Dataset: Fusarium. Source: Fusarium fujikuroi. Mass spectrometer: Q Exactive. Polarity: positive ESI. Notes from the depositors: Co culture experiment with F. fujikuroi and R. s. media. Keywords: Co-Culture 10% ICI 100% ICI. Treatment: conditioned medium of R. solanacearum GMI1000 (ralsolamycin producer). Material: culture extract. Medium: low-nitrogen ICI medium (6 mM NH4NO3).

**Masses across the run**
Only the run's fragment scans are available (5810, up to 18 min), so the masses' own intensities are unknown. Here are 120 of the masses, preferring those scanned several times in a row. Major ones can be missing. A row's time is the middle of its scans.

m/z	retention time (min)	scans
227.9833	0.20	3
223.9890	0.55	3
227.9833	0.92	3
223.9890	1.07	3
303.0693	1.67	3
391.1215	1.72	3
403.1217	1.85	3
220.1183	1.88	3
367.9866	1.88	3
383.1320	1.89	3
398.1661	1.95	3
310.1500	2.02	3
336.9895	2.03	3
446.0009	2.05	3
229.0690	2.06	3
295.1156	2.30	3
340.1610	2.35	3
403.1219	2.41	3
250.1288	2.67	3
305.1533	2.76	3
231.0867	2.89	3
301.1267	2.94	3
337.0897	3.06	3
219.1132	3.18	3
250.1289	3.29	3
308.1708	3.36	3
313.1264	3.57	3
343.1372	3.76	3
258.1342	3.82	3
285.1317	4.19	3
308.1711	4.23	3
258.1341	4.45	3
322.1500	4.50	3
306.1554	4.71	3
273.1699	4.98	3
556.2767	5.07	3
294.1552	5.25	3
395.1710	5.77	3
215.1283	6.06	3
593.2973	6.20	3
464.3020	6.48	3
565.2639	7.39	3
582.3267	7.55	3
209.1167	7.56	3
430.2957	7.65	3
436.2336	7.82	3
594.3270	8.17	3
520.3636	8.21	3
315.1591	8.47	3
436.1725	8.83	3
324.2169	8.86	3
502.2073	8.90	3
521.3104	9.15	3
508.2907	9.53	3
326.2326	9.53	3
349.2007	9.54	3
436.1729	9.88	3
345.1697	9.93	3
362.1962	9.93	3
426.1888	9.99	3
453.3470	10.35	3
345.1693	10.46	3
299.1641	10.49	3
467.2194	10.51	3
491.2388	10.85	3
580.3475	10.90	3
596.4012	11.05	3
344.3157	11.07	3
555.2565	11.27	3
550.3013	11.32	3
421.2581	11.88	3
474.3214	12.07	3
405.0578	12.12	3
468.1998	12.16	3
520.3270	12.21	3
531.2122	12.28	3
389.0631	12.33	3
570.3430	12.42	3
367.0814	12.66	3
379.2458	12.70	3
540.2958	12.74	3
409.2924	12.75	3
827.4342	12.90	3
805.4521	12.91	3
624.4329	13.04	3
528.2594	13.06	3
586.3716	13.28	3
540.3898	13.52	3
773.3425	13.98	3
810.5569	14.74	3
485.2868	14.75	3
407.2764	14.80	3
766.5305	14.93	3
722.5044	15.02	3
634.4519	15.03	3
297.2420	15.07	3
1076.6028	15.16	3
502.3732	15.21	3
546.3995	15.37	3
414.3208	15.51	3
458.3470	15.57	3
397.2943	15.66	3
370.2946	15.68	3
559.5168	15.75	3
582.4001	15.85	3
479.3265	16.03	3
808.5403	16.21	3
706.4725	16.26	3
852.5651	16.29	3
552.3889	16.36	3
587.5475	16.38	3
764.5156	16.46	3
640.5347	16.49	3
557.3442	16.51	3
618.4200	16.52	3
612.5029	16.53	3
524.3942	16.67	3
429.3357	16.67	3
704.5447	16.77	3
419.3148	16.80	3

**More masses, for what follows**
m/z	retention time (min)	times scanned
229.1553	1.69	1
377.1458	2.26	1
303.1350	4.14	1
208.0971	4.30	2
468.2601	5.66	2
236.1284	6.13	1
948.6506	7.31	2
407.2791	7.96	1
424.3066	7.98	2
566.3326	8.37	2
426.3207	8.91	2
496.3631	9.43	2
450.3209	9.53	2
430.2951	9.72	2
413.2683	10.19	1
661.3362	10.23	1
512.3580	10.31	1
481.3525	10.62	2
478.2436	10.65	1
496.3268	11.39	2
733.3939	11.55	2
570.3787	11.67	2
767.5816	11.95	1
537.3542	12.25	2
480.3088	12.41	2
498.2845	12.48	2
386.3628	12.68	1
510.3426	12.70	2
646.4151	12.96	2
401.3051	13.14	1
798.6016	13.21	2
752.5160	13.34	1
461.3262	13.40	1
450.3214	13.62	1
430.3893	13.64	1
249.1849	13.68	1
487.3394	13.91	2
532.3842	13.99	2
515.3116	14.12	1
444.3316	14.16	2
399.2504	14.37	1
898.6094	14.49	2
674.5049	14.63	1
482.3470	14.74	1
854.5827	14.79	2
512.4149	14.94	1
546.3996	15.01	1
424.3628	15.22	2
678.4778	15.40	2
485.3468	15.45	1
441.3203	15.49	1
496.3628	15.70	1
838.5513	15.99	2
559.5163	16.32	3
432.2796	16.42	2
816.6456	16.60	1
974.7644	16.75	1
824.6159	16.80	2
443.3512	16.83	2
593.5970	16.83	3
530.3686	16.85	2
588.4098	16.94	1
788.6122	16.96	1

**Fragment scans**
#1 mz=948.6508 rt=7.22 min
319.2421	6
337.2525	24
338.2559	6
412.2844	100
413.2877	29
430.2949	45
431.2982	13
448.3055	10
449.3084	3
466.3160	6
Likely glycocholic acid, CC(CCC(=O)NCC(=O)O)C1CCC2C3C(O)CC4CC(O)CCC4(C)C3CC(O)C12C or a close isomer (C26H43NO6, [2M+NH4]+). Another ion of the same compound would help confirm this. Estimated probability 0.87.
Peaks: m/z 319.2421 C24H31+; m/z 337.2525 C24H33O+; m/z 412.2844 C26H38NO3+

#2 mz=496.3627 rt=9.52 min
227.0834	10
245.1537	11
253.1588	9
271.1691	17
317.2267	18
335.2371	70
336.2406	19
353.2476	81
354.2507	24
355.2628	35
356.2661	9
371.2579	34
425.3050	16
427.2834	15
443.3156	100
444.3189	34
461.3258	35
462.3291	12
Likely CCC(O)COC(=O)CCC(C)C1CCC2C3C(=O)CC4CC(O)CCC4(C)C3CC(O)C12C or a close isomer (C28H46O6, [M+NH4]+). Much of the strong signal is not assigned to this ion.

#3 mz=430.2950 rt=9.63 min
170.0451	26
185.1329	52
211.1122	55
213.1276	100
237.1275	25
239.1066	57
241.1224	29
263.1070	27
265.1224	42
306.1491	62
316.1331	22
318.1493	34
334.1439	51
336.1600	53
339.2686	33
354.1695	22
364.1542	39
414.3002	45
Tentatively glycocholic acid, CC(CCC(=O)NCC(=O)O)C1CCC2C3C(O)CC4CC(O)CCC4(C)C3CC(O)C12C or a related isomer (C26H43NO6, [M+H-2H2O]+). Much of the strong signal is not assigned to this ion.

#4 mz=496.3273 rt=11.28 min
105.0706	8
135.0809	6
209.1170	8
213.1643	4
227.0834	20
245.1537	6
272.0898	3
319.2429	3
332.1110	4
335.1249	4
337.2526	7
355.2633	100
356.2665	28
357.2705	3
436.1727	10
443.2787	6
Tentatively CC(=O)C(=O)OC1CCC2(C)C(C1)CC(O)C1C2CC(O)C2(C)C(C(C)CCC(=O)O)CCC12 or a related isomer (C27H42O7, [M+NH4]+). Estimated probability 0.51.
Peaks: m/z 105.0706 C8H9+; m/z 209.1170 C12H17O3+; m/z 245.1537 C16H21O2+; m/z 337.2526 C24H33O+; m/z 355.2633 C24H35O2+; m/z 443.2787 C27H39O5+ (2 H2O + NH3 lost)
Structure candidates for C27H42O7 [M+NH4]+, most likely first: CC(=O)C(=O)OC1CCC2(C)C(C1)CC(O)C1C2CC(O)C2(C)C(C(C)CCC(=O)O)CCC12 (0.36); COC(=O)CCC(C)C1CCC2C3C(OC=O)CC4CC(O)CCC4(C)C3CC(OC=O)C12C (0.03); something else (0.61)

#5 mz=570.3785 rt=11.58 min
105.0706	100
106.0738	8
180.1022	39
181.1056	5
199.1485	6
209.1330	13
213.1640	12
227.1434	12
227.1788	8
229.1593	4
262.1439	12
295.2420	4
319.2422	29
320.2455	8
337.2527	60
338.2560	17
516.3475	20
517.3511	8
Tentatively COC(=O)C(Cc1ccccc1)NC(=O)CCC(C)C1CCC2C3C(O)CC4CC(O)CCC4(C)C3CC(O)C12C or a related isomer (C34H51NO6, [M+H]+). Estimated probability 0.51. Likely class: Steroids and steroid derivatives.
Peaks: m/z 105.0706 C8H9+; m/z 180.1022 C10H14NO2+; m/z 199.1485 C15H19+; m/z 209.1330 C16H17+; m/z 213.1640 C16H21+; m/z 227.1434 C16H19O+; m/z 229.1593 C16H21O+; m/z 262.1439 C15H20NO3+; m/z 295.2420 C22H31+; m/z 319.2422 C24H31+; m/z 337.2527 C24H33O+; m/z 516.3475 C34H46NO3+ (3 H2O lost)
Structure candidates for C34H51NO6 [M+H]+, most likely first: COC(=O)C(Cc1ccccc1)NC(=O)CCC(C)C1CCC2C3C(O)CC4CC(O)CCC4(C)C3CC(O)C12C (0.14); CC(CCC(=O)NCC(=O)OCCc1ccccc1)C1CCC2C3C(O)CC4CC(O)CCC4(C)C3CC(O)C12C (in silico) (0.07); something else (0.79)

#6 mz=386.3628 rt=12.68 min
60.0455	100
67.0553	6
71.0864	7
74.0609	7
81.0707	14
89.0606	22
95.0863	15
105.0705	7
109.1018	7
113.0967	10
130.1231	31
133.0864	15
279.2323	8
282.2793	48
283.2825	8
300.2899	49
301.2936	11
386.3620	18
Likely the lipid Cer 23:0;O2 (C23H47NO3, [M+H]+). Estimated probability 0.77.
Peaks: m/z 60.0455 C2H6NO+; m/z 67.0553 C5H7+; m/z 71.0864 C5H11+; m/z 74.0609 C3H8NO+; m/z 81.0707 C6H9+; m/z 95.0863 C7H11+; m/z 105.0705 C8H9+; m/z 109.1018 C8H13+; m/z 113.0967 C7H13O+; m/z 130.1231 C7H16NO+; m/z 282.2793 C18H36NO+; m/z 300.2899 C18H38NO2+ (C5H10O lost); m/z 386.3620 C23H48NO3+ (precursor)

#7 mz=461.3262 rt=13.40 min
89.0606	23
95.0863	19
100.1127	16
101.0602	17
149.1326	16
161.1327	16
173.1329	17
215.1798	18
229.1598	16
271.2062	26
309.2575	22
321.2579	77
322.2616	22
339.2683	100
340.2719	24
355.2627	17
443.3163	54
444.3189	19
Tentatively CCOC(=O)COC(=O)CCC(C)C1CCC2C3CCC4CC(O)CCC4(C)C3CC(O)C12C or a related isomer (C28H46O6, [M+H-H2O]+). Estimated probability 0.51.
Peaks: m/z 95.0863 C7H11+; m/z 101.0602 C5H9O2+; m/z 149.1326 C11H17+; m/z 161.1327 C12H17+; m/z 173.1329 C13H17+; m/z 215.1798 C16H23+; m/z 229.1598 C16H21O+; m/z 271.2062 C19H27O+; m/z 309.2575 C23H33+; m/z 339.2683 C24H35O+; m/z 355.2627 C24H35O2+; m/z 443.3163 C28H43O4+ (H2O lost)
Structure candidates for C28H46O6 [M+H-H2O]+, most likely first: CCOC(=O)COC(=O)CCC(C)C1CCC2C3CCC4CC(O)CCC4(C)C3CC(O)C12C (0.20); something else (0.80)

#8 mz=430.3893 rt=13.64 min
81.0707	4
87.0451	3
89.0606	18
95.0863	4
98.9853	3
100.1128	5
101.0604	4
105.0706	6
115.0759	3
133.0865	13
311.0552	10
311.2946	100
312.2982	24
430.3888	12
Tentatively bis(2-hydroxyethyl)-methyl-(2-octadecanoyloxyethyl)azanium, CCCCCCCCCCCCCCCCCC(=O)OCC[N+](C)(CCO)CCO or a related isomer (C25H52NO4, [M]+). Estimated probability 0.57.
Peaks: m/z 100.1128 C6H14N+; m/z 101.0604 C5H9O2+; m/z 105.0706 C8H9+; m/z 311.2946 C20H39O2+; m/z 430.3888 C25H52NO4+ (precursor)

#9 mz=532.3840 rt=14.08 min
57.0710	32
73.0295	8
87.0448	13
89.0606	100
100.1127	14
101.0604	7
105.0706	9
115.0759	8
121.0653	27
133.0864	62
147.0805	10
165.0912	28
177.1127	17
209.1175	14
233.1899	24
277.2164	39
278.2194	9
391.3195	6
[M+NH4]+ of C28H50O8, probably CC(C)(C)CC(C)(C)c1ccc(OCCOCCOCCOCCOCCOCCOCCO)cc1. Estimated probability 0.76.
Peaks: m/z 57.0710 C4H9+ (*C(C)(C)C); m/z 73.0295 C3H5O2+; m/z 87.0448 C4H7O2+; m/z 101.0604 C5H9O2+; m/z 105.0706 C8H9+; m/z 115.0759 C6H11O2+; m/z 147.0805 C10H11O+; m/z 165.0912 C10H13O2+; m/z 209.1175 C12H17O3+; m/z 233.1899 C16H25O+ (*CCOc1ccc(C(C)(C)CC(C)(C)C)cc1); m/z 277.2164 C18H29O2+ (*CCOCCOc1ccc(C(C)(C)CC(C)(C)C)cc1)
Structure candidates for C28H50O8 [M+NH4]+, most likely first: CC(C)(C)CC(C)(C)c1ccc(OCCOCCOCCOCCOCCOCCOCCO)cc1 (0.76); something else (0.24)

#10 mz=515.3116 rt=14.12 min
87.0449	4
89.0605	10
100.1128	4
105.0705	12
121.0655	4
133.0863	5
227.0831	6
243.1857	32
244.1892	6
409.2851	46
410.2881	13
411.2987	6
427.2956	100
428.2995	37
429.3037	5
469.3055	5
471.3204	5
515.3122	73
Tentatively Cc1nc2cc(C3CC4OC4(C)CCCC(C)C(O)C(C)C(=O)C(C)(C)C(O)CC(=O)O3)ccc2n1C or a related isomer (C29H42N2O6, [M+H]+). Estimated probability 0.50.
Peaks: m/z 87.0449 C4H7O2+; m/z 100.1128 C6H14N+; m/z 105.0705 C8H9+; m/z 227.0831 C13H11N2O2+; m/z 243.1857 C16H23N2+; m/z 409.2851 C26H37N2O2+; m/z 427.2956 C26H39N2O3+ (C3H4O3 lost); m/z 469.3055 C28H41N2O4+ (CH2O2 lost); m/z 515.3122 C29H43N2O6+ (precursor)
Structure candidates for C29H42N2O6 [M+H]+, most likely first: Cc1nc2cc(C3CC4OC4(C)CCCC(C)C(O)C(C)C(=O)C(C)(C)C(O)CC(=O)O3)ccc2n1C (0.26); something else (0.74)

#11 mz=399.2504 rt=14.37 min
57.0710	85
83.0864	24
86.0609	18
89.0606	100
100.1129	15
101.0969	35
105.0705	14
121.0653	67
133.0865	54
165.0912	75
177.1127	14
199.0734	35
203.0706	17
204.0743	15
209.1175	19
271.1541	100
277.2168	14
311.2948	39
Likely Tri(butoxyethyl)phosphate, CCCCOCCOP(=O)(OCCOCCCC)OCCOCCCC or a close isomer (C18H39O7P, [M+H]+). Estimated probability 0.85.
Peaks: m/z 57.0710 C4H9+; m/z 83.0864 C6H11+; m/z 89.0606 C4H9O2+; m/z 101.0969 C6H13O+; m/z 105.0705 C8H9+; m/z 133.0865 C6H13O3+; m/z 165.0912 C10H13O2+; m/z 177.1127 C8H17O4+; m/z 199.0734 C6H16O5P+; m/z 209.1175 C12H17O3+
Structure candidates for C18H39O7P [M+H]+, most likely first: Tri(butoxyethyl)phosphate, CCCCOCCOP(=O)(OCCOCCCC)OCCOCCCC (0.48); tris(2-butan-2-yloxyethyl) phosphate, CCC(C)OCCOP(=O)(OCCOC(C)CC)OCCOC(C)CC (0.03); something else (0.49)

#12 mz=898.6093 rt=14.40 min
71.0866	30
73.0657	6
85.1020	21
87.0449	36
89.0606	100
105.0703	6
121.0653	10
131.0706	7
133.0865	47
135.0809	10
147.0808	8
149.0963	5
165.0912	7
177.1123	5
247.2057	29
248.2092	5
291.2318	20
Tentatively CCCCCCCCCc1ccc(OCCOCCOCCOCCOCCOCCOCCOCCOCCOCCOCCOCCOCCOCCOCCO)cc1 or a related isomer (C45H84O16, [M+NH4]+). Estimated probability 0.52.
Peaks: m/z 71.0866 C5H11+; m/z 73.0657 C4H9O+; m/z 85.1020 C6H13+; m/z 87.0449 C4H7O2+; m/z 89.0606 C4H9O2+; m/z 105.0703 C8H9+; m/z 131.0706 C6H11O3+; m/z 133.0865 C6H13O3+; m/z 147.0808 C10H11O+; m/z 149.0963 C10H13O+; m/z 165.0912 C10H13O2+; m/z 177.1123 C8H17O4+; m/z 247.2057 C17H27O+; m/z 291.2318 C19H31O2+
Structure candidates for C45H84O16 [M+NH4]+, most likely first: CCCCCCCCCc1ccc(OCCOCCOCCOCCOCCOCCOCCOCCOCCOCCOCCOCCOCCOCCOCCO)cc1 (0.39); CCC(C)CCC(CC)c1ccc(OCCOCCOCCOCCOCCOCCOCCOCCOCCOCCOCCOCCOCCOCCOCCO)cc1 (0.04); something else (0.57)

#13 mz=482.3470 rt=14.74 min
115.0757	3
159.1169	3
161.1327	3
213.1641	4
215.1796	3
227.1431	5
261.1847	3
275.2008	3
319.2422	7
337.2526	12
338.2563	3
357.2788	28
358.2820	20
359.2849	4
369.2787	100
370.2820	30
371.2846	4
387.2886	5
Tentatively COC(=O)CCC(C)C1CCC2C3C(O)CC4CC(OC(C)=O)CCC4(C)C3CC(O)C12C or a related isomer (C27H44O6, [M+NH4]+). Estimated probability 0.51. Likely class: Steroids and steroid derivatives.
Peaks: m/z 227.1431 C16H19O+; m/z 319.2422 C24H31+; m/z 337.2526 C24H33O+; m/z 357.2788 C24H37O2+; m/z 369.2787 C25H37O2+; m/z 387.2886 C25H39O3+
Structure candidates for C27H44O6 [M+NH4]+, most likely first: COC(=O)CCC(C)C1CCC2C3C(O)CC4CC(OC(C)=O)CCC4(C)C3CC(O)C12C (0.15); COC(=O)CCC(C)C1CCC2C3C(OC(C)=O)CC4CC(O)CCC4(C)C3CC(O)C12C (0.11); something else (0.74)

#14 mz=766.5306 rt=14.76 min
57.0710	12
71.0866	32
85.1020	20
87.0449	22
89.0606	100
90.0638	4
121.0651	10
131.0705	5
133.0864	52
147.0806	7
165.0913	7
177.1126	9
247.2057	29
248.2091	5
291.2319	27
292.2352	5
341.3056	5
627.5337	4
Tentatively CCCCCCCCCc1ccc(OCCOCCOCCOCCOCCOCCOCCOCCOCCOCCOCCOCCO)cc1 or a related isomer (C39H72O13, [M+NH4]+). Estimated probability 0.53.
Peaks: m/z 57.0710 C4H9+; m/z 71.0866 C5H11+; m/z 85.1020 C6H13+; m/z 87.0449 C4H7O2+; m/z 89.0606 C4H9O2+; m/z 131.0705 C6H11O3+; m/z 133.0864 C6H13O3+; m/z 147.0806 C10H11O+; m/z 165.0913 C10H13O2+; m/z 177.1126 C8H17O4+; m/z 247.2057 C17H27O+; m/z 291.2319 C19H31O2+; m/z 341.3056 C21H41O3+
Structure candidates for C39H72O13 [M+NH4]+, most likely first: CCCCCCCCCc1ccc(OCCOCCOCCOCCOCCOCCOCCOCCOCCOCCOCCOCCO)cc1 (0.34); CCCCCCC(C)(C)c1ccc(OCCOCCOCCOCCOCCOCCOCCOCCOCCOCCOCCOCCO)cc1 (0.10); CCC(C)CCC(CC)c1ccc(OCCOCCOCCOCCOCCOCCOCCOCCOCCOCCOCCOCCO)cc1 (0.06); CCCCC(CCCC)c1ccc(OCCOCCOCCOCCOCCOCCOCCOCCOCCOCCOCCOCCO)cc1 (0.03); something else (0.47)

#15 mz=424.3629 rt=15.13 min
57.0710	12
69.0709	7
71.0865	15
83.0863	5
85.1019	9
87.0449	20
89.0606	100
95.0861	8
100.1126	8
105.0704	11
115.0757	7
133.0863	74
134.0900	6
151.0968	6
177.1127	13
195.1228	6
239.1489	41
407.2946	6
Likely Laureth-5, CCCCCCCCCCCCOCCOCCOCCOCCOCCO or a close isomer (C22H46O6, [M+NH4]+). Estimated probability 0.75. Likely class: Organooxygen compounds.
Peaks: m/z 57.0710 C4H9+; m/z 69.0709 C5H9+; m/z 71.0865 C5H11+; m/z 83.0863 C6H11+; m/z 85.1019 C6H13+; m/z 87.0449 C4H7O2+; m/z 95.0861 C7H11+; m/z 105.0704 C8H9+; m/z 115.0757 C6H11O2+; m/z 151.0968 C6H15O4+; m/z 195.1228 C8H19O5+; m/z 239.1489 C10H23O6+
Structure candidates for C22H46O6 [M+NH4]+, most likely first: Laureth-5, CCCCCCCCCCCCOCCOCCOCCOCCOCCO (0.47); CCCCCCCCCCC(C)OCCOCCOCCOCCOCCO (0.17); CCCCCCCCCC(CC)OCCOCCOCCOCCOCCO (0.09); CCCCCCCC(CCCC)OCCOCCOCCOCCOCCO (0.04); something else (0.23)

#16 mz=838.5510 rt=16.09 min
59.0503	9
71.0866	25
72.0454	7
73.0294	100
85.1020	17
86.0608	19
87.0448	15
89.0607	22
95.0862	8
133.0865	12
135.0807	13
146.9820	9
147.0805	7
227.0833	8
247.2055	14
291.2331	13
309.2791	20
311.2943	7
Tentatively CCCCCCCCCc1ccc(OCCOCCOCCOCCOCCOCCOCCOCCOCCOCCOCCOCCOCCC(=O)O)cc1 or a related isomer (C42H76O15, [M+NH4]+). Estimated probability 0.51.
Peaks: m/z 59.0503 C3H7O+; m/z 71.0866 C5H11+; m/z 73.0294 C3H5O2+; m/z 85.1020 C6H13+; m/z 87.0448 C4H7O2+; m/z 89.0607 C4H9O2+; m/z 95.0862 C7H11+; m/z 133.0865 C6H13O3+; m/z 147.0805 C10H11O+; m/z 247.2055 C17H27O+; m/z 291.2331 C19H31O2+; m/z 309.2791 C20H37O2+; m/z 311.2943 C20H39O2+
Structure candidates for C42H76O15 [M+NH4]+, most likely first: CCCCCCCCCc1ccc(OCCOCCOCCOCCOCCOCCOCCOCCOCCOCCOCCOCCOCCC(=O)O)cc1 (0.35); CCCCCCCCCc1ccc(OCCOCCOCCOCCOCCOCCOCCOCCOCCOCCOCCOCCOCC(=O)OC)cc1 (0.05); something else (0.60)

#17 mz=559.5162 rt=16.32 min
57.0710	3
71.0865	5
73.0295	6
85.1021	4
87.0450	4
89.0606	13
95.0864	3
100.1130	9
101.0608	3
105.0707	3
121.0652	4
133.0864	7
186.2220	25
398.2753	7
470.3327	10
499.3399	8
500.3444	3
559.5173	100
Tentatively N-[2-(hexadecanoylamino)ethyl]hexadecanamide, CCCCCCCCCCCCCCCC(=O)NCCNC(=O)CCCCCCCCCCCCCCC or a related isomer (C34H68N2O2, [M+Na]+). Another ion of the same compound would help confirm this. Estimated probability 0.58.
Peaks: m/z 57.0710 C4H9+; m/z 71.0865 C5H11+; m/z 73.0295 C3H5O2+; m/z 85.1021 C6H13+; m/z 87.0450 C4H7O2+; m/z 95.0864 C7H11+; m/z 100.1130 C6H14N+; m/z 101.0608 C5H9O2+; m/z 105.0707 C8H9+; m/z 186.2220 C12H28N+; m/z 559.5173 C34H68N2NaO2+ (precursor)

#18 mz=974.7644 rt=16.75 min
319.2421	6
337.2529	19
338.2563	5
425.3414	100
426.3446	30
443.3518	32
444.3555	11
Tentatively CCCCCOC(=O)CCC(C)C1CCC2C3C(O)CC4CC(O)CCC4(C)C3CC(O)C12C or a related isomer (C29H50O5, [2M+NH4]+). Another ion of the same compound would help confirm this. Estimated probability 0.69.
Peaks: m/z 319.2421 C24H31+; m/z 337.2529 C24H33O+; m/z 425.3414 C29H45O2+; m/z 443.3518 C29H47O3+

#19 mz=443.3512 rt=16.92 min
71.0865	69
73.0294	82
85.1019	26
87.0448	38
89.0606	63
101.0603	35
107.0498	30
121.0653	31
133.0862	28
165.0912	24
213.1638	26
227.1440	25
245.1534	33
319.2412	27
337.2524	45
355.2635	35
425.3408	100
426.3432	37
Elutes with scan 18, and the two masses fit one molecule, C29H50O5, as [2M+NH4]+ there and [M+H-2H2O]+ here. Going by this scan only: Likely CC(C)C(C)OC(=O)CCC(C)C1CCC2C3C(O)CC4CC(O)CCC4(C)C3CC(O)C12C or a close isomer (C29H50O5, [M+H-2H2O]+). Estimated probability 0.71.
Peaks: m/z 71.0865 C5H11+; m/z 73.0294 C3H5O2+; m/z 85.1019 C6H13+; m/z 87.0448 C4H7O2+; m/z 101.0603 C5H9O2+; m/z 107.0498 C7H7O+; m/z 165.0912 C10H13O2+; m/z 213.1638 C16H21+; m/z 227.1440 C16H19O+; m/z 245.1534 C16H21O2+; m/z 355.2635 C24H35O2+ (C5H12O lost); m/z 425.3408 C29H45O2+ (H2O lost)
Structure candidates for C29H50O5 [M+H-2H2O]+, most likely first: CC(C)C(C)OC(=O)CCC(C)C1CCC2C3C(O)CC4CC(O)CCC4(C)C3CC(O)C12C (0.23); CCCCCOC(=O)CCC(C)C1CCC2C3C(O)CC4CC(O)CCC4(C)C3CC(O)C12C (0.16); something else (0.61)

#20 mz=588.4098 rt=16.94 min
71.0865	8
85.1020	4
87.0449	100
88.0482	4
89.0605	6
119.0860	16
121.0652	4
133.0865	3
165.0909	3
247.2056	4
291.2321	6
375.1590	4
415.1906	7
Tentatively CCCCCCCCCc1ccc(OCCOCCOCCOCCOCCOCCOCCOC(C)=O)cc1 (C31H54O9, [M+NH4]+). Estimated probability 0.66.
Peaks: m/z 71.0865 C5H11+; m/z 85.1020 C6H13+; m/z 87.0449 C4H7O2+; m/z 119.0860 C9H11+; m/z 247.2056 C17H27O+; m/z 291.2321 C19H31O2+
Structure candidates for C31H54O9 [M+NH4]+, most likely first: CCCCCCCCCc1ccc(OCCOCCOCCOCCOCCOCCOCCOC(C)=O)cc1 (0.66); something else (0.34)

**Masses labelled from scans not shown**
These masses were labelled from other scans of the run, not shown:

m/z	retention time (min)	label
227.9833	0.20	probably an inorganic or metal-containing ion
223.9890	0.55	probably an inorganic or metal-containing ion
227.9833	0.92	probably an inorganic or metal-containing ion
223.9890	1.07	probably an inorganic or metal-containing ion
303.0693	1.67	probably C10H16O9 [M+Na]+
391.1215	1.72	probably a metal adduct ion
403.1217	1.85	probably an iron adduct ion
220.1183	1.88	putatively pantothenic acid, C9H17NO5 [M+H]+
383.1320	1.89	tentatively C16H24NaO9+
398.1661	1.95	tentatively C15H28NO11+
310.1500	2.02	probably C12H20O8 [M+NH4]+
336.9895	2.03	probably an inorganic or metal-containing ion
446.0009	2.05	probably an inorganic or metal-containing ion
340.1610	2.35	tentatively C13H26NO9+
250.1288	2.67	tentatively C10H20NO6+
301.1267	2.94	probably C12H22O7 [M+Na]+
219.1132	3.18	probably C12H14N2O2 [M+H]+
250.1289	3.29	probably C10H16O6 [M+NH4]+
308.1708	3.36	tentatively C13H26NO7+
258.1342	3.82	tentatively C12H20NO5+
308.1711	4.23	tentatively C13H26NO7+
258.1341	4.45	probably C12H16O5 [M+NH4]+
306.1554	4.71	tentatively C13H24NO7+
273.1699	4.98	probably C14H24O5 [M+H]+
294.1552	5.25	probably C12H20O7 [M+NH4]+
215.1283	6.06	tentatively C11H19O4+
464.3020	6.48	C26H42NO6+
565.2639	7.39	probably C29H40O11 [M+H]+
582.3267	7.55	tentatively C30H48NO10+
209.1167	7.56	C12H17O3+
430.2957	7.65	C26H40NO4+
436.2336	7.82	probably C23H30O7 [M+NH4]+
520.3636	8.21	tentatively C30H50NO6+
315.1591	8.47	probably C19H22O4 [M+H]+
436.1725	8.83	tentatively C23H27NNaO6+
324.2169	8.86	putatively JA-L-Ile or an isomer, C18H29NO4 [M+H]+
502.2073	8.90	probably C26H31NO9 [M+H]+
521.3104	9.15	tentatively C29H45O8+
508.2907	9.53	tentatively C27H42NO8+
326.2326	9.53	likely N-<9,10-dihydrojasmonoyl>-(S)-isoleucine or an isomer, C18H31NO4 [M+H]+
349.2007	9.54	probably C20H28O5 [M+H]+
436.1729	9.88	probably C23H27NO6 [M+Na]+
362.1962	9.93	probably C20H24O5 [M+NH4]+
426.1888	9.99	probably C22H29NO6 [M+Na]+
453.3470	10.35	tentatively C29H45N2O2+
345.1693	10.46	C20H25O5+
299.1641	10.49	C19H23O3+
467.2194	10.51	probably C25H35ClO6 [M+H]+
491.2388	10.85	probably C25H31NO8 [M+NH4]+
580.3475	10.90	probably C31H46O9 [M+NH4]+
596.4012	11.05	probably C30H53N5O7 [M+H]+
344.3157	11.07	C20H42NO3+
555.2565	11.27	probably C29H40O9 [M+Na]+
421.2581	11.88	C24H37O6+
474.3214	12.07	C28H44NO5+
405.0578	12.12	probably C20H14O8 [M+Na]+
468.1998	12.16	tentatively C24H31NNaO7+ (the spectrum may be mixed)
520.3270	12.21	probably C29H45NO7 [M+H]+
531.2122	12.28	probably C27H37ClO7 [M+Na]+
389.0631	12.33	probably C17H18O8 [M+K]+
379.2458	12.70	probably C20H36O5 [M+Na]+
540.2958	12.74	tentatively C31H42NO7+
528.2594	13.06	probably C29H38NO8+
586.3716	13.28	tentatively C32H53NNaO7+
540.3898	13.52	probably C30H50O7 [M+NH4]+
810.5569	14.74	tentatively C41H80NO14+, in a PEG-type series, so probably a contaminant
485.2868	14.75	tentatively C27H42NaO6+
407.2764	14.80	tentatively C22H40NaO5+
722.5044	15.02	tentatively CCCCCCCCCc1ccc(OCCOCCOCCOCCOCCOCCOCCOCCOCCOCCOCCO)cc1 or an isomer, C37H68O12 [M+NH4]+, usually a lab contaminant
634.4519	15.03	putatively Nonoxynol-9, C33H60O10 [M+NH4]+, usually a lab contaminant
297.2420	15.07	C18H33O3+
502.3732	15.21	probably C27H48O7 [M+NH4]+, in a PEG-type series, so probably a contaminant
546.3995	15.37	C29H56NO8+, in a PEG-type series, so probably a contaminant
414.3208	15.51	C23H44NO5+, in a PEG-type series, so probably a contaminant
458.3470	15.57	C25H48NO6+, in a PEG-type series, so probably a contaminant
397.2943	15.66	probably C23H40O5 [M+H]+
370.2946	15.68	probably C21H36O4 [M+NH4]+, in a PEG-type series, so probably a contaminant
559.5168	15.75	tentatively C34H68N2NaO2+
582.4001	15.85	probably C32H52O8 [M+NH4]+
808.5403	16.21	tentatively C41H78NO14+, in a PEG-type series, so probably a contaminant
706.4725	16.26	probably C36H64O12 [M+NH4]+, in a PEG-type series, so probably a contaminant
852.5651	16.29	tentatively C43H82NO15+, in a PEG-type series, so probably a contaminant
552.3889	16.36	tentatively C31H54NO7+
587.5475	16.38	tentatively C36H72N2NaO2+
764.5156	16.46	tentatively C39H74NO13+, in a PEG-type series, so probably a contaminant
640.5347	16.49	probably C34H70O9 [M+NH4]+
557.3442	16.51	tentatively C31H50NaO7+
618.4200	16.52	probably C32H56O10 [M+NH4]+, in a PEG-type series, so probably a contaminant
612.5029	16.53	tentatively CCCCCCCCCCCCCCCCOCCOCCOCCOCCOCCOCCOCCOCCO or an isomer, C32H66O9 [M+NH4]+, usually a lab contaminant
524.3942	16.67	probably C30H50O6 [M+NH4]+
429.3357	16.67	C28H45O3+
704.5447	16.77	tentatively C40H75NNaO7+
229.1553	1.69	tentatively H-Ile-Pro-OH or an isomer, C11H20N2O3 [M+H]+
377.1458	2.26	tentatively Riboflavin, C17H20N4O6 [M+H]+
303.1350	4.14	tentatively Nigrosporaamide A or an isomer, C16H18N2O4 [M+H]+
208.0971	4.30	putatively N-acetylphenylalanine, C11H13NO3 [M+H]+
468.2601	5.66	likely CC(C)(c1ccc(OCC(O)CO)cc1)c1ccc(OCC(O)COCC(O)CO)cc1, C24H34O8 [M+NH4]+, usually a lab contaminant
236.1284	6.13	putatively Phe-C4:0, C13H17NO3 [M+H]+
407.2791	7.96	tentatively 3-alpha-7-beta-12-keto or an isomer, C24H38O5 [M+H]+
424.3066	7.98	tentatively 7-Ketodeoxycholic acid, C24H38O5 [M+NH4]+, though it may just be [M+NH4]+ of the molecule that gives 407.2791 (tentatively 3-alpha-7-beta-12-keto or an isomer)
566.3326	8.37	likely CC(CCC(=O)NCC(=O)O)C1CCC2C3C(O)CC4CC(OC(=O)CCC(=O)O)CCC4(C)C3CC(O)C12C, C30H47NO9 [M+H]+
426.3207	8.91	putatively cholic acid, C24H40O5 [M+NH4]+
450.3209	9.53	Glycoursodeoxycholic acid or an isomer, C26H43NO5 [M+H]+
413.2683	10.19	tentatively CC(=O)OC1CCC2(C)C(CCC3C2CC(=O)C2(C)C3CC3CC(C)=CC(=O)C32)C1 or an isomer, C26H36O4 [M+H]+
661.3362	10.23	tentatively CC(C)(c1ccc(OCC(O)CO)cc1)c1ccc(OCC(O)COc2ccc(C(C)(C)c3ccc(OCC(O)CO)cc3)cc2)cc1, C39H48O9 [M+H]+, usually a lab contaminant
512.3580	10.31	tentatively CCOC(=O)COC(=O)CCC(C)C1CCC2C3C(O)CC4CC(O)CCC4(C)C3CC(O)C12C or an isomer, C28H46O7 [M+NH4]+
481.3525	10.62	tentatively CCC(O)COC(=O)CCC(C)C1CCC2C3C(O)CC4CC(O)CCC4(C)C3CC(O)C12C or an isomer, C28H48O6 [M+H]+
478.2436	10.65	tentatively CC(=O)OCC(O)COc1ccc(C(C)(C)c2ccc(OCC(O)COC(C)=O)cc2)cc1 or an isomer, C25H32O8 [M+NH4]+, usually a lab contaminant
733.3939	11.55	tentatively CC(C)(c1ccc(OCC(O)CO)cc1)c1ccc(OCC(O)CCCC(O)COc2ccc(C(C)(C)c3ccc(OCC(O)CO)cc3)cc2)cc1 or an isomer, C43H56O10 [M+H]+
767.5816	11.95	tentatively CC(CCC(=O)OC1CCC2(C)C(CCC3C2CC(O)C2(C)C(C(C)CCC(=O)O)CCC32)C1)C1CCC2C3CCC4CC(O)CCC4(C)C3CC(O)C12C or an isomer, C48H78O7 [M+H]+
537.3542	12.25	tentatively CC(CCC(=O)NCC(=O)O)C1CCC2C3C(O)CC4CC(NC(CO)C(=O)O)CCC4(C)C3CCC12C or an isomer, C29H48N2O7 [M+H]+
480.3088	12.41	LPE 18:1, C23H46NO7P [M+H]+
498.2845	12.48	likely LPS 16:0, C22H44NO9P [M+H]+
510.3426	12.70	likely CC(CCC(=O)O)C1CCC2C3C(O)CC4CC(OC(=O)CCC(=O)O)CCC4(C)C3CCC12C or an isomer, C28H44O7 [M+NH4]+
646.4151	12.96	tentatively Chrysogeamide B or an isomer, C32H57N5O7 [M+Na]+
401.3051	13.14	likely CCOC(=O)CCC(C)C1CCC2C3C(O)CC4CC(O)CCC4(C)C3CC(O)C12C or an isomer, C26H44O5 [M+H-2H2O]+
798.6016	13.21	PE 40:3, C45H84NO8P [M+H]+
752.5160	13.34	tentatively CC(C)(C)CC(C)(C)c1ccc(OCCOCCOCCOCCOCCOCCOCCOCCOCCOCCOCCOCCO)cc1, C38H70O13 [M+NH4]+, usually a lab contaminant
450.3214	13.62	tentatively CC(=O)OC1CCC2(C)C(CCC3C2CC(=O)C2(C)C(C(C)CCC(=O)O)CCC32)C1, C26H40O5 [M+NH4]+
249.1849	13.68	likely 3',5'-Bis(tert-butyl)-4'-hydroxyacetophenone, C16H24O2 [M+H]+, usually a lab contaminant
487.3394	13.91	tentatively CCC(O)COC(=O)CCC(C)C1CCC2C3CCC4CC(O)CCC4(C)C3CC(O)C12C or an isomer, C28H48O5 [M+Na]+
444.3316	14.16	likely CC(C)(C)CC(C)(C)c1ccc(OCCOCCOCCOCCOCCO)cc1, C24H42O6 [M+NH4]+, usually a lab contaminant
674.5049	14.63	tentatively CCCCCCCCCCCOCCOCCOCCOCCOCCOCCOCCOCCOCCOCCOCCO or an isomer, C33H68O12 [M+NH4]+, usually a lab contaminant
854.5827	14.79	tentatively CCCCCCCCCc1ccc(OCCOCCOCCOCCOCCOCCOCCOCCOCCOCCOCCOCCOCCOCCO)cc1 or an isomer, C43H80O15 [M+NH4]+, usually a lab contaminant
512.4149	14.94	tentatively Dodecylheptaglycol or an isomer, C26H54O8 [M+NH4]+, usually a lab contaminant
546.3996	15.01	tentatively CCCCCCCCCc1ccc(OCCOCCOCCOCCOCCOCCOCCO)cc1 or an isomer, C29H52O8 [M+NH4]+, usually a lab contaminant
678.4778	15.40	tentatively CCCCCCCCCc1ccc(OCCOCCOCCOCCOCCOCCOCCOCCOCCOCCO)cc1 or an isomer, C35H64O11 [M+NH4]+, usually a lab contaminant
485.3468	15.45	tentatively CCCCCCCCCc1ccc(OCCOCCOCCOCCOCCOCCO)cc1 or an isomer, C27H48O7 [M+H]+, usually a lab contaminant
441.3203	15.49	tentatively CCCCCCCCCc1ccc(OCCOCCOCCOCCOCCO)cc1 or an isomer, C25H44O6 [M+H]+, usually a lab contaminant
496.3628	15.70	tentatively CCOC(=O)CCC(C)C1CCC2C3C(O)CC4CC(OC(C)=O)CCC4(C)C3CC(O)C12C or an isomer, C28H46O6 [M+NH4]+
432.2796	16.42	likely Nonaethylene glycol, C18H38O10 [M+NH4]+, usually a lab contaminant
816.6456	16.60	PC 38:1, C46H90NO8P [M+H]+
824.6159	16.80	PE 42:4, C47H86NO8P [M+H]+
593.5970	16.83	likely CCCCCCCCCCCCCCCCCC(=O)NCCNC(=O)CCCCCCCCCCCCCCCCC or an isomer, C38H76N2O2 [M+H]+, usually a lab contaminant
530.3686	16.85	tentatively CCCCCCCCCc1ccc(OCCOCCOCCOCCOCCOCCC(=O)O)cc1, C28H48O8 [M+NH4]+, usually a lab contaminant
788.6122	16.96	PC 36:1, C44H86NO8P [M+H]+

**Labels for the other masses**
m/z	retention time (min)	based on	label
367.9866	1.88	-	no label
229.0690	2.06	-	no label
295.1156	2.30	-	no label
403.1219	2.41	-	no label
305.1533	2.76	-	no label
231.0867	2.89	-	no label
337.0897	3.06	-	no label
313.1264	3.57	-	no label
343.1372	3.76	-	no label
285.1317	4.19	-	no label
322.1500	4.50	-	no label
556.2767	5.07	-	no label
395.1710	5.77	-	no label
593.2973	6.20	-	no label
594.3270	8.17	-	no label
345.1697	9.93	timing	probably [M+H]+ of the molecule that gives 362.1962 (C20H24O5)
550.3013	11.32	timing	probably [M+NH4]+ of the molecule that gives 555.2565 (C29H40O9)
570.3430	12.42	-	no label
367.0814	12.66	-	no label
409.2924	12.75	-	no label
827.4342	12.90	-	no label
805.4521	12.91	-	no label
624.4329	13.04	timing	probably [M+H]+ of the molecule that gives 646.4151 (tentatively Chrysogeamide B or an isomer)
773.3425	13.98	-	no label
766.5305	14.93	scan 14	tentatively CCCCCCCCCc1ccc(OCCOCCOCCOCCOCCOCCOCCOCCOCCOCCOCCOCCO)cc1 or an isomer, C39H72O13 [M+NH4]+, usually a lab contaminant
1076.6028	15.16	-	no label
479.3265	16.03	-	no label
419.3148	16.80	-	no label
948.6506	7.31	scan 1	likely glycocholic acid or an isomer, C26H43NO6 [2M+NH4]+
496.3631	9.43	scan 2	likely CCC(O)COC(=O)CCC(C)C1CCC2C3C(=O)CC4CC(O)CCC4(C)C3CC(O)C12C or an isomer, C28H46O6 [M+NH4]+ (the spectrum may be mixed)
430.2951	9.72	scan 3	tentatively glycocholic acid or an isomer, C26H43NO6 [M+H-2H2O]+ (the spectrum may be mixed)
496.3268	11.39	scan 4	tentatively CC(=O)C(=O)OC1CCC2(C)C(C1)CC(O)C1C2CC(O)C2(C)C(C(C)CCC(=O)O)CCC12 or an isomer, C27H42O7 [M+NH4]+
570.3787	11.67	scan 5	tentatively COC(=O)C(Cc1ccccc1)NC(=O)CCC(C)C1CCC2C3C(O)CC4CC(O)CCC4(C)C3CC(O)C12C or an isomer, C34H51NO6 [M+H]+
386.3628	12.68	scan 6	likely Cer 23:0;O2, C23H47NO3 [M+H]+
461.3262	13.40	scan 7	tentatively CCOC(=O)COC(=O)CCC(C)C1CCC2C3CCC4CC(O)CCC4(C)C3CC(O)C12C or an isomer, C28H46O6 [M+H-H2O]+
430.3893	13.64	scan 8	tentatively bis(2-hydroxyethyl)-methyl-(2-octadecanoyloxyethyl)azanium or an isomer, C25H52NO4 [M]+, usually a lab contaminant
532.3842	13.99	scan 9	likely CC(C)(C)CC(C)(C)c1ccc(OCCOCCOCCOCCOCCOCCOCCO)cc1, C28H50O8 [M+NH4]+, usually a lab contaminant
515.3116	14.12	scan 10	tentatively Cc1nc2cc(C3CC4OC4(C)CCCC(C)C(O)C(C)C(=O)C(C)(C)C(O)CC(=O)O3)ccc2n1C or an isomer, C29H42N2O6 [M+H]+
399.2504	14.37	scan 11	likely Tri(butoxyethyl)phosphate or an isomer, C18H39O7P [M+H]+, usually a lab contaminant
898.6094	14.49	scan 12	tentatively CCCCCCCCCc1ccc(OCCOCCOCCOCCOCCOCCOCCOCCOCCOCCOCCOCCOCCOCCOCCO)cc1 or an isomer, C45H84O16 [M+NH4]+, usually a lab contaminant
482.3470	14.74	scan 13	tentatively COC(=O)CCC(C)C1CCC2C3C(O)CC4CC(OC(C)=O)CCC4(C)C3CC(O)C12C or an isomer, C27H44O6 [M+NH4]+
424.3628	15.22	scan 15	likely Laureth-5 or an isomer, C22H46O6 [M+NH4]+, usually a lab contaminant
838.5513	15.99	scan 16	tentatively CCCCCCCCCc1ccc(OCCOCCOCCOCCOCCOCCOCCOCCOCCOCCOCCOCCOCCC(=O)O)cc1 or an isomer, C42H76O15 [M+NH4]+, usually a lab contaminant
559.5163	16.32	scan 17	tentatively N-[2-(hexadecanoylamino)ethyl]hexadecanamide or an isomer, C34H68N2O2 [M+Na]+, usually a lab contaminant
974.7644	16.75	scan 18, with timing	tentatively CCCCCOC(=O)CCC(C)C1CCC2C3C(O)CC4CC(O)CCC4(C)C3CC(O)C12C or an isomer, C29H50O5 [2M+NH4]+, though it may just be [2M+NH4]+ of the molecule that gives 443.3512 (C29H50O5)
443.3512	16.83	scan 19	likely CC(C)C(C)OC(=O)CCC(C)C1CCC2C3C(O)CC4CC(O)CCC4(C)C3CC(O)C12C or an isomer, C29H50O5 [M+H-2H2O]+
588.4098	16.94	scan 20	tentatively CCCCCCCCCc1ccc(OCCOCCOCCOCCOCCOCCOCCOC(C)=O)cc1, C31H54O9 [M+NH4]+, usually a lab contaminant

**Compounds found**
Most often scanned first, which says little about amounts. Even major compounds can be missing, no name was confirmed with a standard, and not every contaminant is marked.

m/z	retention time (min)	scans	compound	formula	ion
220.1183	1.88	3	putatively pantothenic acid	C9H17NO5	[M+H]+
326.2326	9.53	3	likely N-<9,10-dihydrojasmonoyl>-(S)-isoleucine or an isomer	C18H31NO4	[M+H]+
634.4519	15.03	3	putatively Nonoxynol-9, usually a lab contaminant	C33H60O10	[M+NH4]+
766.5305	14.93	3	tentatively CCCCCCCCCc1ccc(OCCOCCOCCOCCOCCOCCOCCOCCOCCOCCOCCOCCO)cc1 or an isomer, usually a lab contaminant	C39H72O13	[M+NH4]+
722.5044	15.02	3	tentatively CCCCCCCCCc1ccc(OCCOCCOCCOCCOCCOCCOCCOCCOCCOCCOCCO)cc1 or an isomer, usually a lab contaminant	C37H68O12	[M+NH4]+
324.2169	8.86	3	putatively JA-L-Ile or an isomer	C18H29NO4	[M+H]+
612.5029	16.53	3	tentatively CCCCCCCCCCCCCCCCOCCOCCOCCOCCOCCOCCOCCOCCO or an isomer, usually a lab contaminant	C32H66O9	[M+NH4]+
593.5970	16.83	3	likely CCCCCCCCCCCCCCCCCC(=O)NCCNC(=O)CCCCCCCCCCCCCCCCC or an isomer, usually a lab contaminant	C38H76N2O2	[M+H]+
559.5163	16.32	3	tentatively N-[2-(hexadecanoylamino)ethyl]hexadecanamide or an isomer, usually a lab contaminant	C34H68N2O2	[M+Na]+
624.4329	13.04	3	tentatively Chrysogeamide B or an isomer	C32H57N5O7	probably [M+H]+
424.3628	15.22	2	likely Laureth-5 or an isomer, usually a lab contaminant	C22H46O6	[M+NH4]+
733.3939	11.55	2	tentatively CC(C)(c1ccc(OCC(O)CO)cc1)c1ccc(OCC(O)CCCC(O)COc2ccc(C(C)(C)c3ccc(OCC(O)CO)cc3)cc2)cc1 or an isomer	C43H56O10	[M+H]+
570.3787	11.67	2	tentatively COC(=O)C(Cc1ccccc1)NC(=O)CCC(C)C1CCC2C3C(O)CC4CC(O)CCC4(C)C3CC(O)C12C or an isomer	C34H51NO6	[M+H]+
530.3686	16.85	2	tentatively CCCCCCCCCc1ccc(OCCOCCOCCOCCOCCOCCC(=O)O)cc1, usually a lab contaminant	C28H48O8	[M+NH4]+
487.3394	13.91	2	tentatively CCC(O)COC(=O)CCC(C)C1CCC2C3CCC4CC(O)CCC4(C)C3CC(O)C12C or an isomer	C28H48O5	[M+Na]+
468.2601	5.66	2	likely CC(C)(c1ccc(OCC(O)CO)cc1)c1ccc(OCC(O)COCC(O)CO)cc1, usually a lab contaminant	C24H34O8	[M+NH4]+
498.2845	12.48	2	likely LPS 16:0	C22H44NO9P	[M+H]+
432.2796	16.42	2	likely Nonaethylene glycol, usually a lab contaminant	C18H38O10	[M+NH4]+
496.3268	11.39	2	tentatively CC(=O)C(=O)OC1CCC2(C)C(C1)CC(O)C1C2CC(O)C2(C)C(C(C)CCC(=O)O)CCC12 or an isomer	C27H42O7	[M+NH4]+
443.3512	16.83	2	likely CC(C)C(C)OC(=O)CCC(C)C1CCC2C3C(O)CC4CC(O)CCC4(C)C3CC(O)C12C or an isomer	C29H50O5	[M+H-2H2O]+
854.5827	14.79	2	tentatively CCCCCCCCCc1ccc(OCCOCCOCCOCCOCCOCCOCCOCCOCCOCCOCCOCCOCCOCCO)cc1 or an isomer, usually a lab contaminant	C43H80O15	[M+NH4]+
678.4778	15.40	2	tentatively CCCCCCCCCc1ccc(OCCOCCOCCOCCOCCOCCOCCOCCOCCOCCO)cc1 or an isomer, usually a lab contaminant	C35H64O11	[M+NH4]+
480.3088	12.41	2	LPE 18:1	C23H46NO7P	[M+H]+
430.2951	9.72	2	tentatively glycocholic acid or an isomer (the spectrum may be mixed)	C26H43NO6	[M+H-2H2O]+
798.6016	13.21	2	PE 40:3	C45H84NO8P	[M+H]+
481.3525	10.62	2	tentatively CCC(O)COC(=O)CCC(C)C1CCC2C3C(O)CC4CC(O)CCC4(C)C3CC(O)C12C or an isomer	C28H48O6	[M+H]+
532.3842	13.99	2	likely CC(C)(C)CC(C)(C)c1ccc(OCCOCCOCCOCCOCCOCCOCCO)cc1, usually a lab contaminant	C28H50O8	[M+NH4]+
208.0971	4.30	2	putatively N-acetylphenylalanine	C11H13NO3	[M+H]+
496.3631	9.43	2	likely CCC(O)COC(=O)CCC(C)C1CCC2C3C(=O)CC4CC(O)CCC4(C)C3CC(O)C12C or an isomer (the spectrum may be mixed)	C28H46O6	[M+NH4]+
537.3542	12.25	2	tentatively CC(CCC(=O)NCC(=O)O)C1CCC2C3C(O)CC4CC(NC(CO)C(=O)O)CCC4(C)C3CCC12C or an isomer	C29H48N2O7	[M+H]+
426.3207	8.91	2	putatively cholic acid	C24H40O5	[M+NH4]+
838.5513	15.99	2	tentatively CCCCCCCCCc1ccc(OCCOCCOCCOCCOCCOCCOCCOCCOCCOCCOCCOCCOCCC(=O)O)cc1 or an isomer, usually a lab contaminant	C42H76O15	[M+NH4]+
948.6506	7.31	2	likely glycocholic acid or an isomer	C26H43NO6	[2M+NH4]+
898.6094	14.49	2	tentatively CCCCCCCCCc1ccc(OCCOCCOCCOCCOCCOCCOCCOCCOCCOCCOCCOCCOCCOCCOCCO)cc1 or an isomer, usually a lab contaminant	C45H84O16	[M+NH4]+
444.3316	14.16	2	likely CC(C)(C)CC(C)(C)c1ccc(OCCOCCOCCOCCOCCO)cc1, usually a lab contaminant	C24H42O6	[M+NH4]+
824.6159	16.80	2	PE 42:4	C47H86NO8P	[M+H]+
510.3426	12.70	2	likely CC(CCC(=O)O)C1CCC2C3C(O)CC4CC(OC(=O)CCC(=O)O)CCC4(C)C3CCC12C or an isomer	C28H44O7	[M+NH4]+
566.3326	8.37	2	likely CC(CCC(=O)NCC(=O)O)C1CCC2C3C(O)CC4CC(OC(=O)CCC(=O)O)CCC4(C)C3CC(O)C12C	C30H47NO9	[M+H]+
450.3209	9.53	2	Glycoursodeoxycholic acid or an isomer	C26H43NO5	[M+H]+
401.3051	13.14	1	likely CCOC(=O)CCC(C)C1CCC2C3C(O)CC4CC(O)CCC4(C)C3CC(O)C12C or an isomer	C26H44O5	[M+H-2H2O]+
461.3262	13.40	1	tentatively CCOC(=O)COC(=O)CCC(C)C1CCC2C3CCC4CC(O)CCC4(C)C3CC(O)C12C or an isomer	C28H46O6	[M+H-H2O]+
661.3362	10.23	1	tentatively CC(C)(c1ccc(OCC(O)CO)cc1)c1ccc(OCC(O)COc2ccc(C(C)(C)c3ccc(OCC(O)CO)cc3)cc2)cc1, usually a lab contaminant	C39H48O9	[M+H]+
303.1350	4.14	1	tentatively Nigrosporaamide A or an isomer	C16H18N2O4	[M+H]+
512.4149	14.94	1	tentatively Dodecylheptaglycol or an isomer, usually a lab contaminant	C26H54O8	[M+NH4]+
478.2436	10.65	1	tentatively CC(=O)OCC(O)COc1ccc(C(C)(C)c2ccc(OCC(O)COC(C)=O)cc2)cc1 or an isomer, usually a lab contaminant	C25H32O8	[M+NH4]+
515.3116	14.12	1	tentatively Cc1nc2cc(C3CC4OC4(C)CCCC(C)C(O)C(C)C(=O)C(C)(C)C(O)CC(=O)O3)ccc2n1C or an isomer	C29H42N2O6	[M+H]+
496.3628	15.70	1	tentatively CCOC(=O)CCC(C)C1CCC2C3C(O)CC4CC(OC(C)=O)CCC4(C)C3CC(O)C12C or an isomer	C28H46O6	[M+NH4]+
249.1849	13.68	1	likely 3',5'-Bis(tert-butyl)-4'-hydroxyacetophenone, usually a lab contaminant	C16H24O2	[M+H]+
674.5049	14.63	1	tentatively CCCCCCCCCCCOCCOCCOCCOCCOCCOCCOCCOCCOCCOCCOCCO or an isomer, usually a lab contaminant	C33H68O12	[M+NH4]+
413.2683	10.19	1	tentatively CC(=O)OC1CCC2(C)C(CCC3C2CC(=O)C2(C)C3CC3CC(C)=CC(=O)C32)C1 or an isomer	C26H36O4	[M+H]+
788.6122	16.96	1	PC 36:1	C44H86NO8P	[M+H]+
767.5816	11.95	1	tentatively CC(CCC(=O)OC1CCC2(C)C(CCC3C2CC(O)C2(C)C(C(C)CCC(=O)O)CCC32)C1)C1CCC2C3CCC4CC(O)CCC4(C)C3CC(O)C12C or an isomer	C48H78O7	[M+H]+
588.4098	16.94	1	tentatively CCCCCCCCCc1ccc(OCCOCCOCCOCCOCCOCCOCCOC(C)=O)cc1, usually a lab contaminant	C31H54O9	[M+NH4]+
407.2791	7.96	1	tentatively 3-alpha-7-beta-12-keto or an isomer	C24H38O5	[M+H]+
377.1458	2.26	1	tentatively Riboflavin	C17H20N4O6	[M+H]+
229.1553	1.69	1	tentatively H-Ile-Pro-OH or an isomer	C11H20N2O3	[M+H]+
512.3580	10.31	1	tentatively CCOC(=O)COC(=O)CCC(C)C1CCC2C3C(O)CC4CC(O)CCC4(C)C3CC(O)C12C or an isomer	C28H46O7	[M+NH4]+
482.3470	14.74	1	tentatively COC(=O)CCC(C)C1CCC2C3C(O)CC4CC(OC(C)=O)CCC4(C)C3CC(O)C12C or an isomer	C27H44O6	[M+NH4]+
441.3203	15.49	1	tentatively CCCCCCCCCc1ccc(OCCOCCOCCOCCOCCO)cc1 or an isomer, usually a lab contaminant	C25H44O6	[M+H]+
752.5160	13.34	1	tentatively CC(C)(C)CC(C)(C)c1ccc(OCCOCCOCCOCCOCCOCCOCCOCCOCCOCCOCCOCCO)cc1, usually a lab contaminant	C38H70O13	[M+NH4]+
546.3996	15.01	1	tentatively CCCCCCCCCc1ccc(OCCOCCOCCOCCOCCOCCOCCO)cc1 or an isomer, usually a lab contaminant	C29H52O8	[M+NH4]+
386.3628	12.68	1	likely Cer 23:0;O2	C23H47NO3	[M+H]+
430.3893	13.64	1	tentatively bis(2-hydroxyethyl)-methyl-(2-octadecanoyloxyethyl)azanium or an isomer, usually a lab contaminant	C25H52NO4	[M]+
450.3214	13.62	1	tentatively CC(=O)OC1CCC2(C)C(CCC3C2CC(=O)C2(C)C(C(C)CCC(=O)O)CCC32)C1	C26H40O5	[M+NH4]+
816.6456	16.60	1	PC 38:1	C46H90NO8P	[M+H]+
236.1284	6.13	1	putatively Phe-C4:0	C13H17NO3	[M+H]+
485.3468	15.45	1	tentatively CCCCCCCCCc1ccc(OCCOCCOCCOCCOCCOCCO)cc1 or an isomer, usually a lab contaminant	C27H48O7	[M+H]+
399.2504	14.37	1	likely Tri(butoxyethyl)phosphate or an isomer, usually a lab contaminant	C18H39O7P	[M+H]+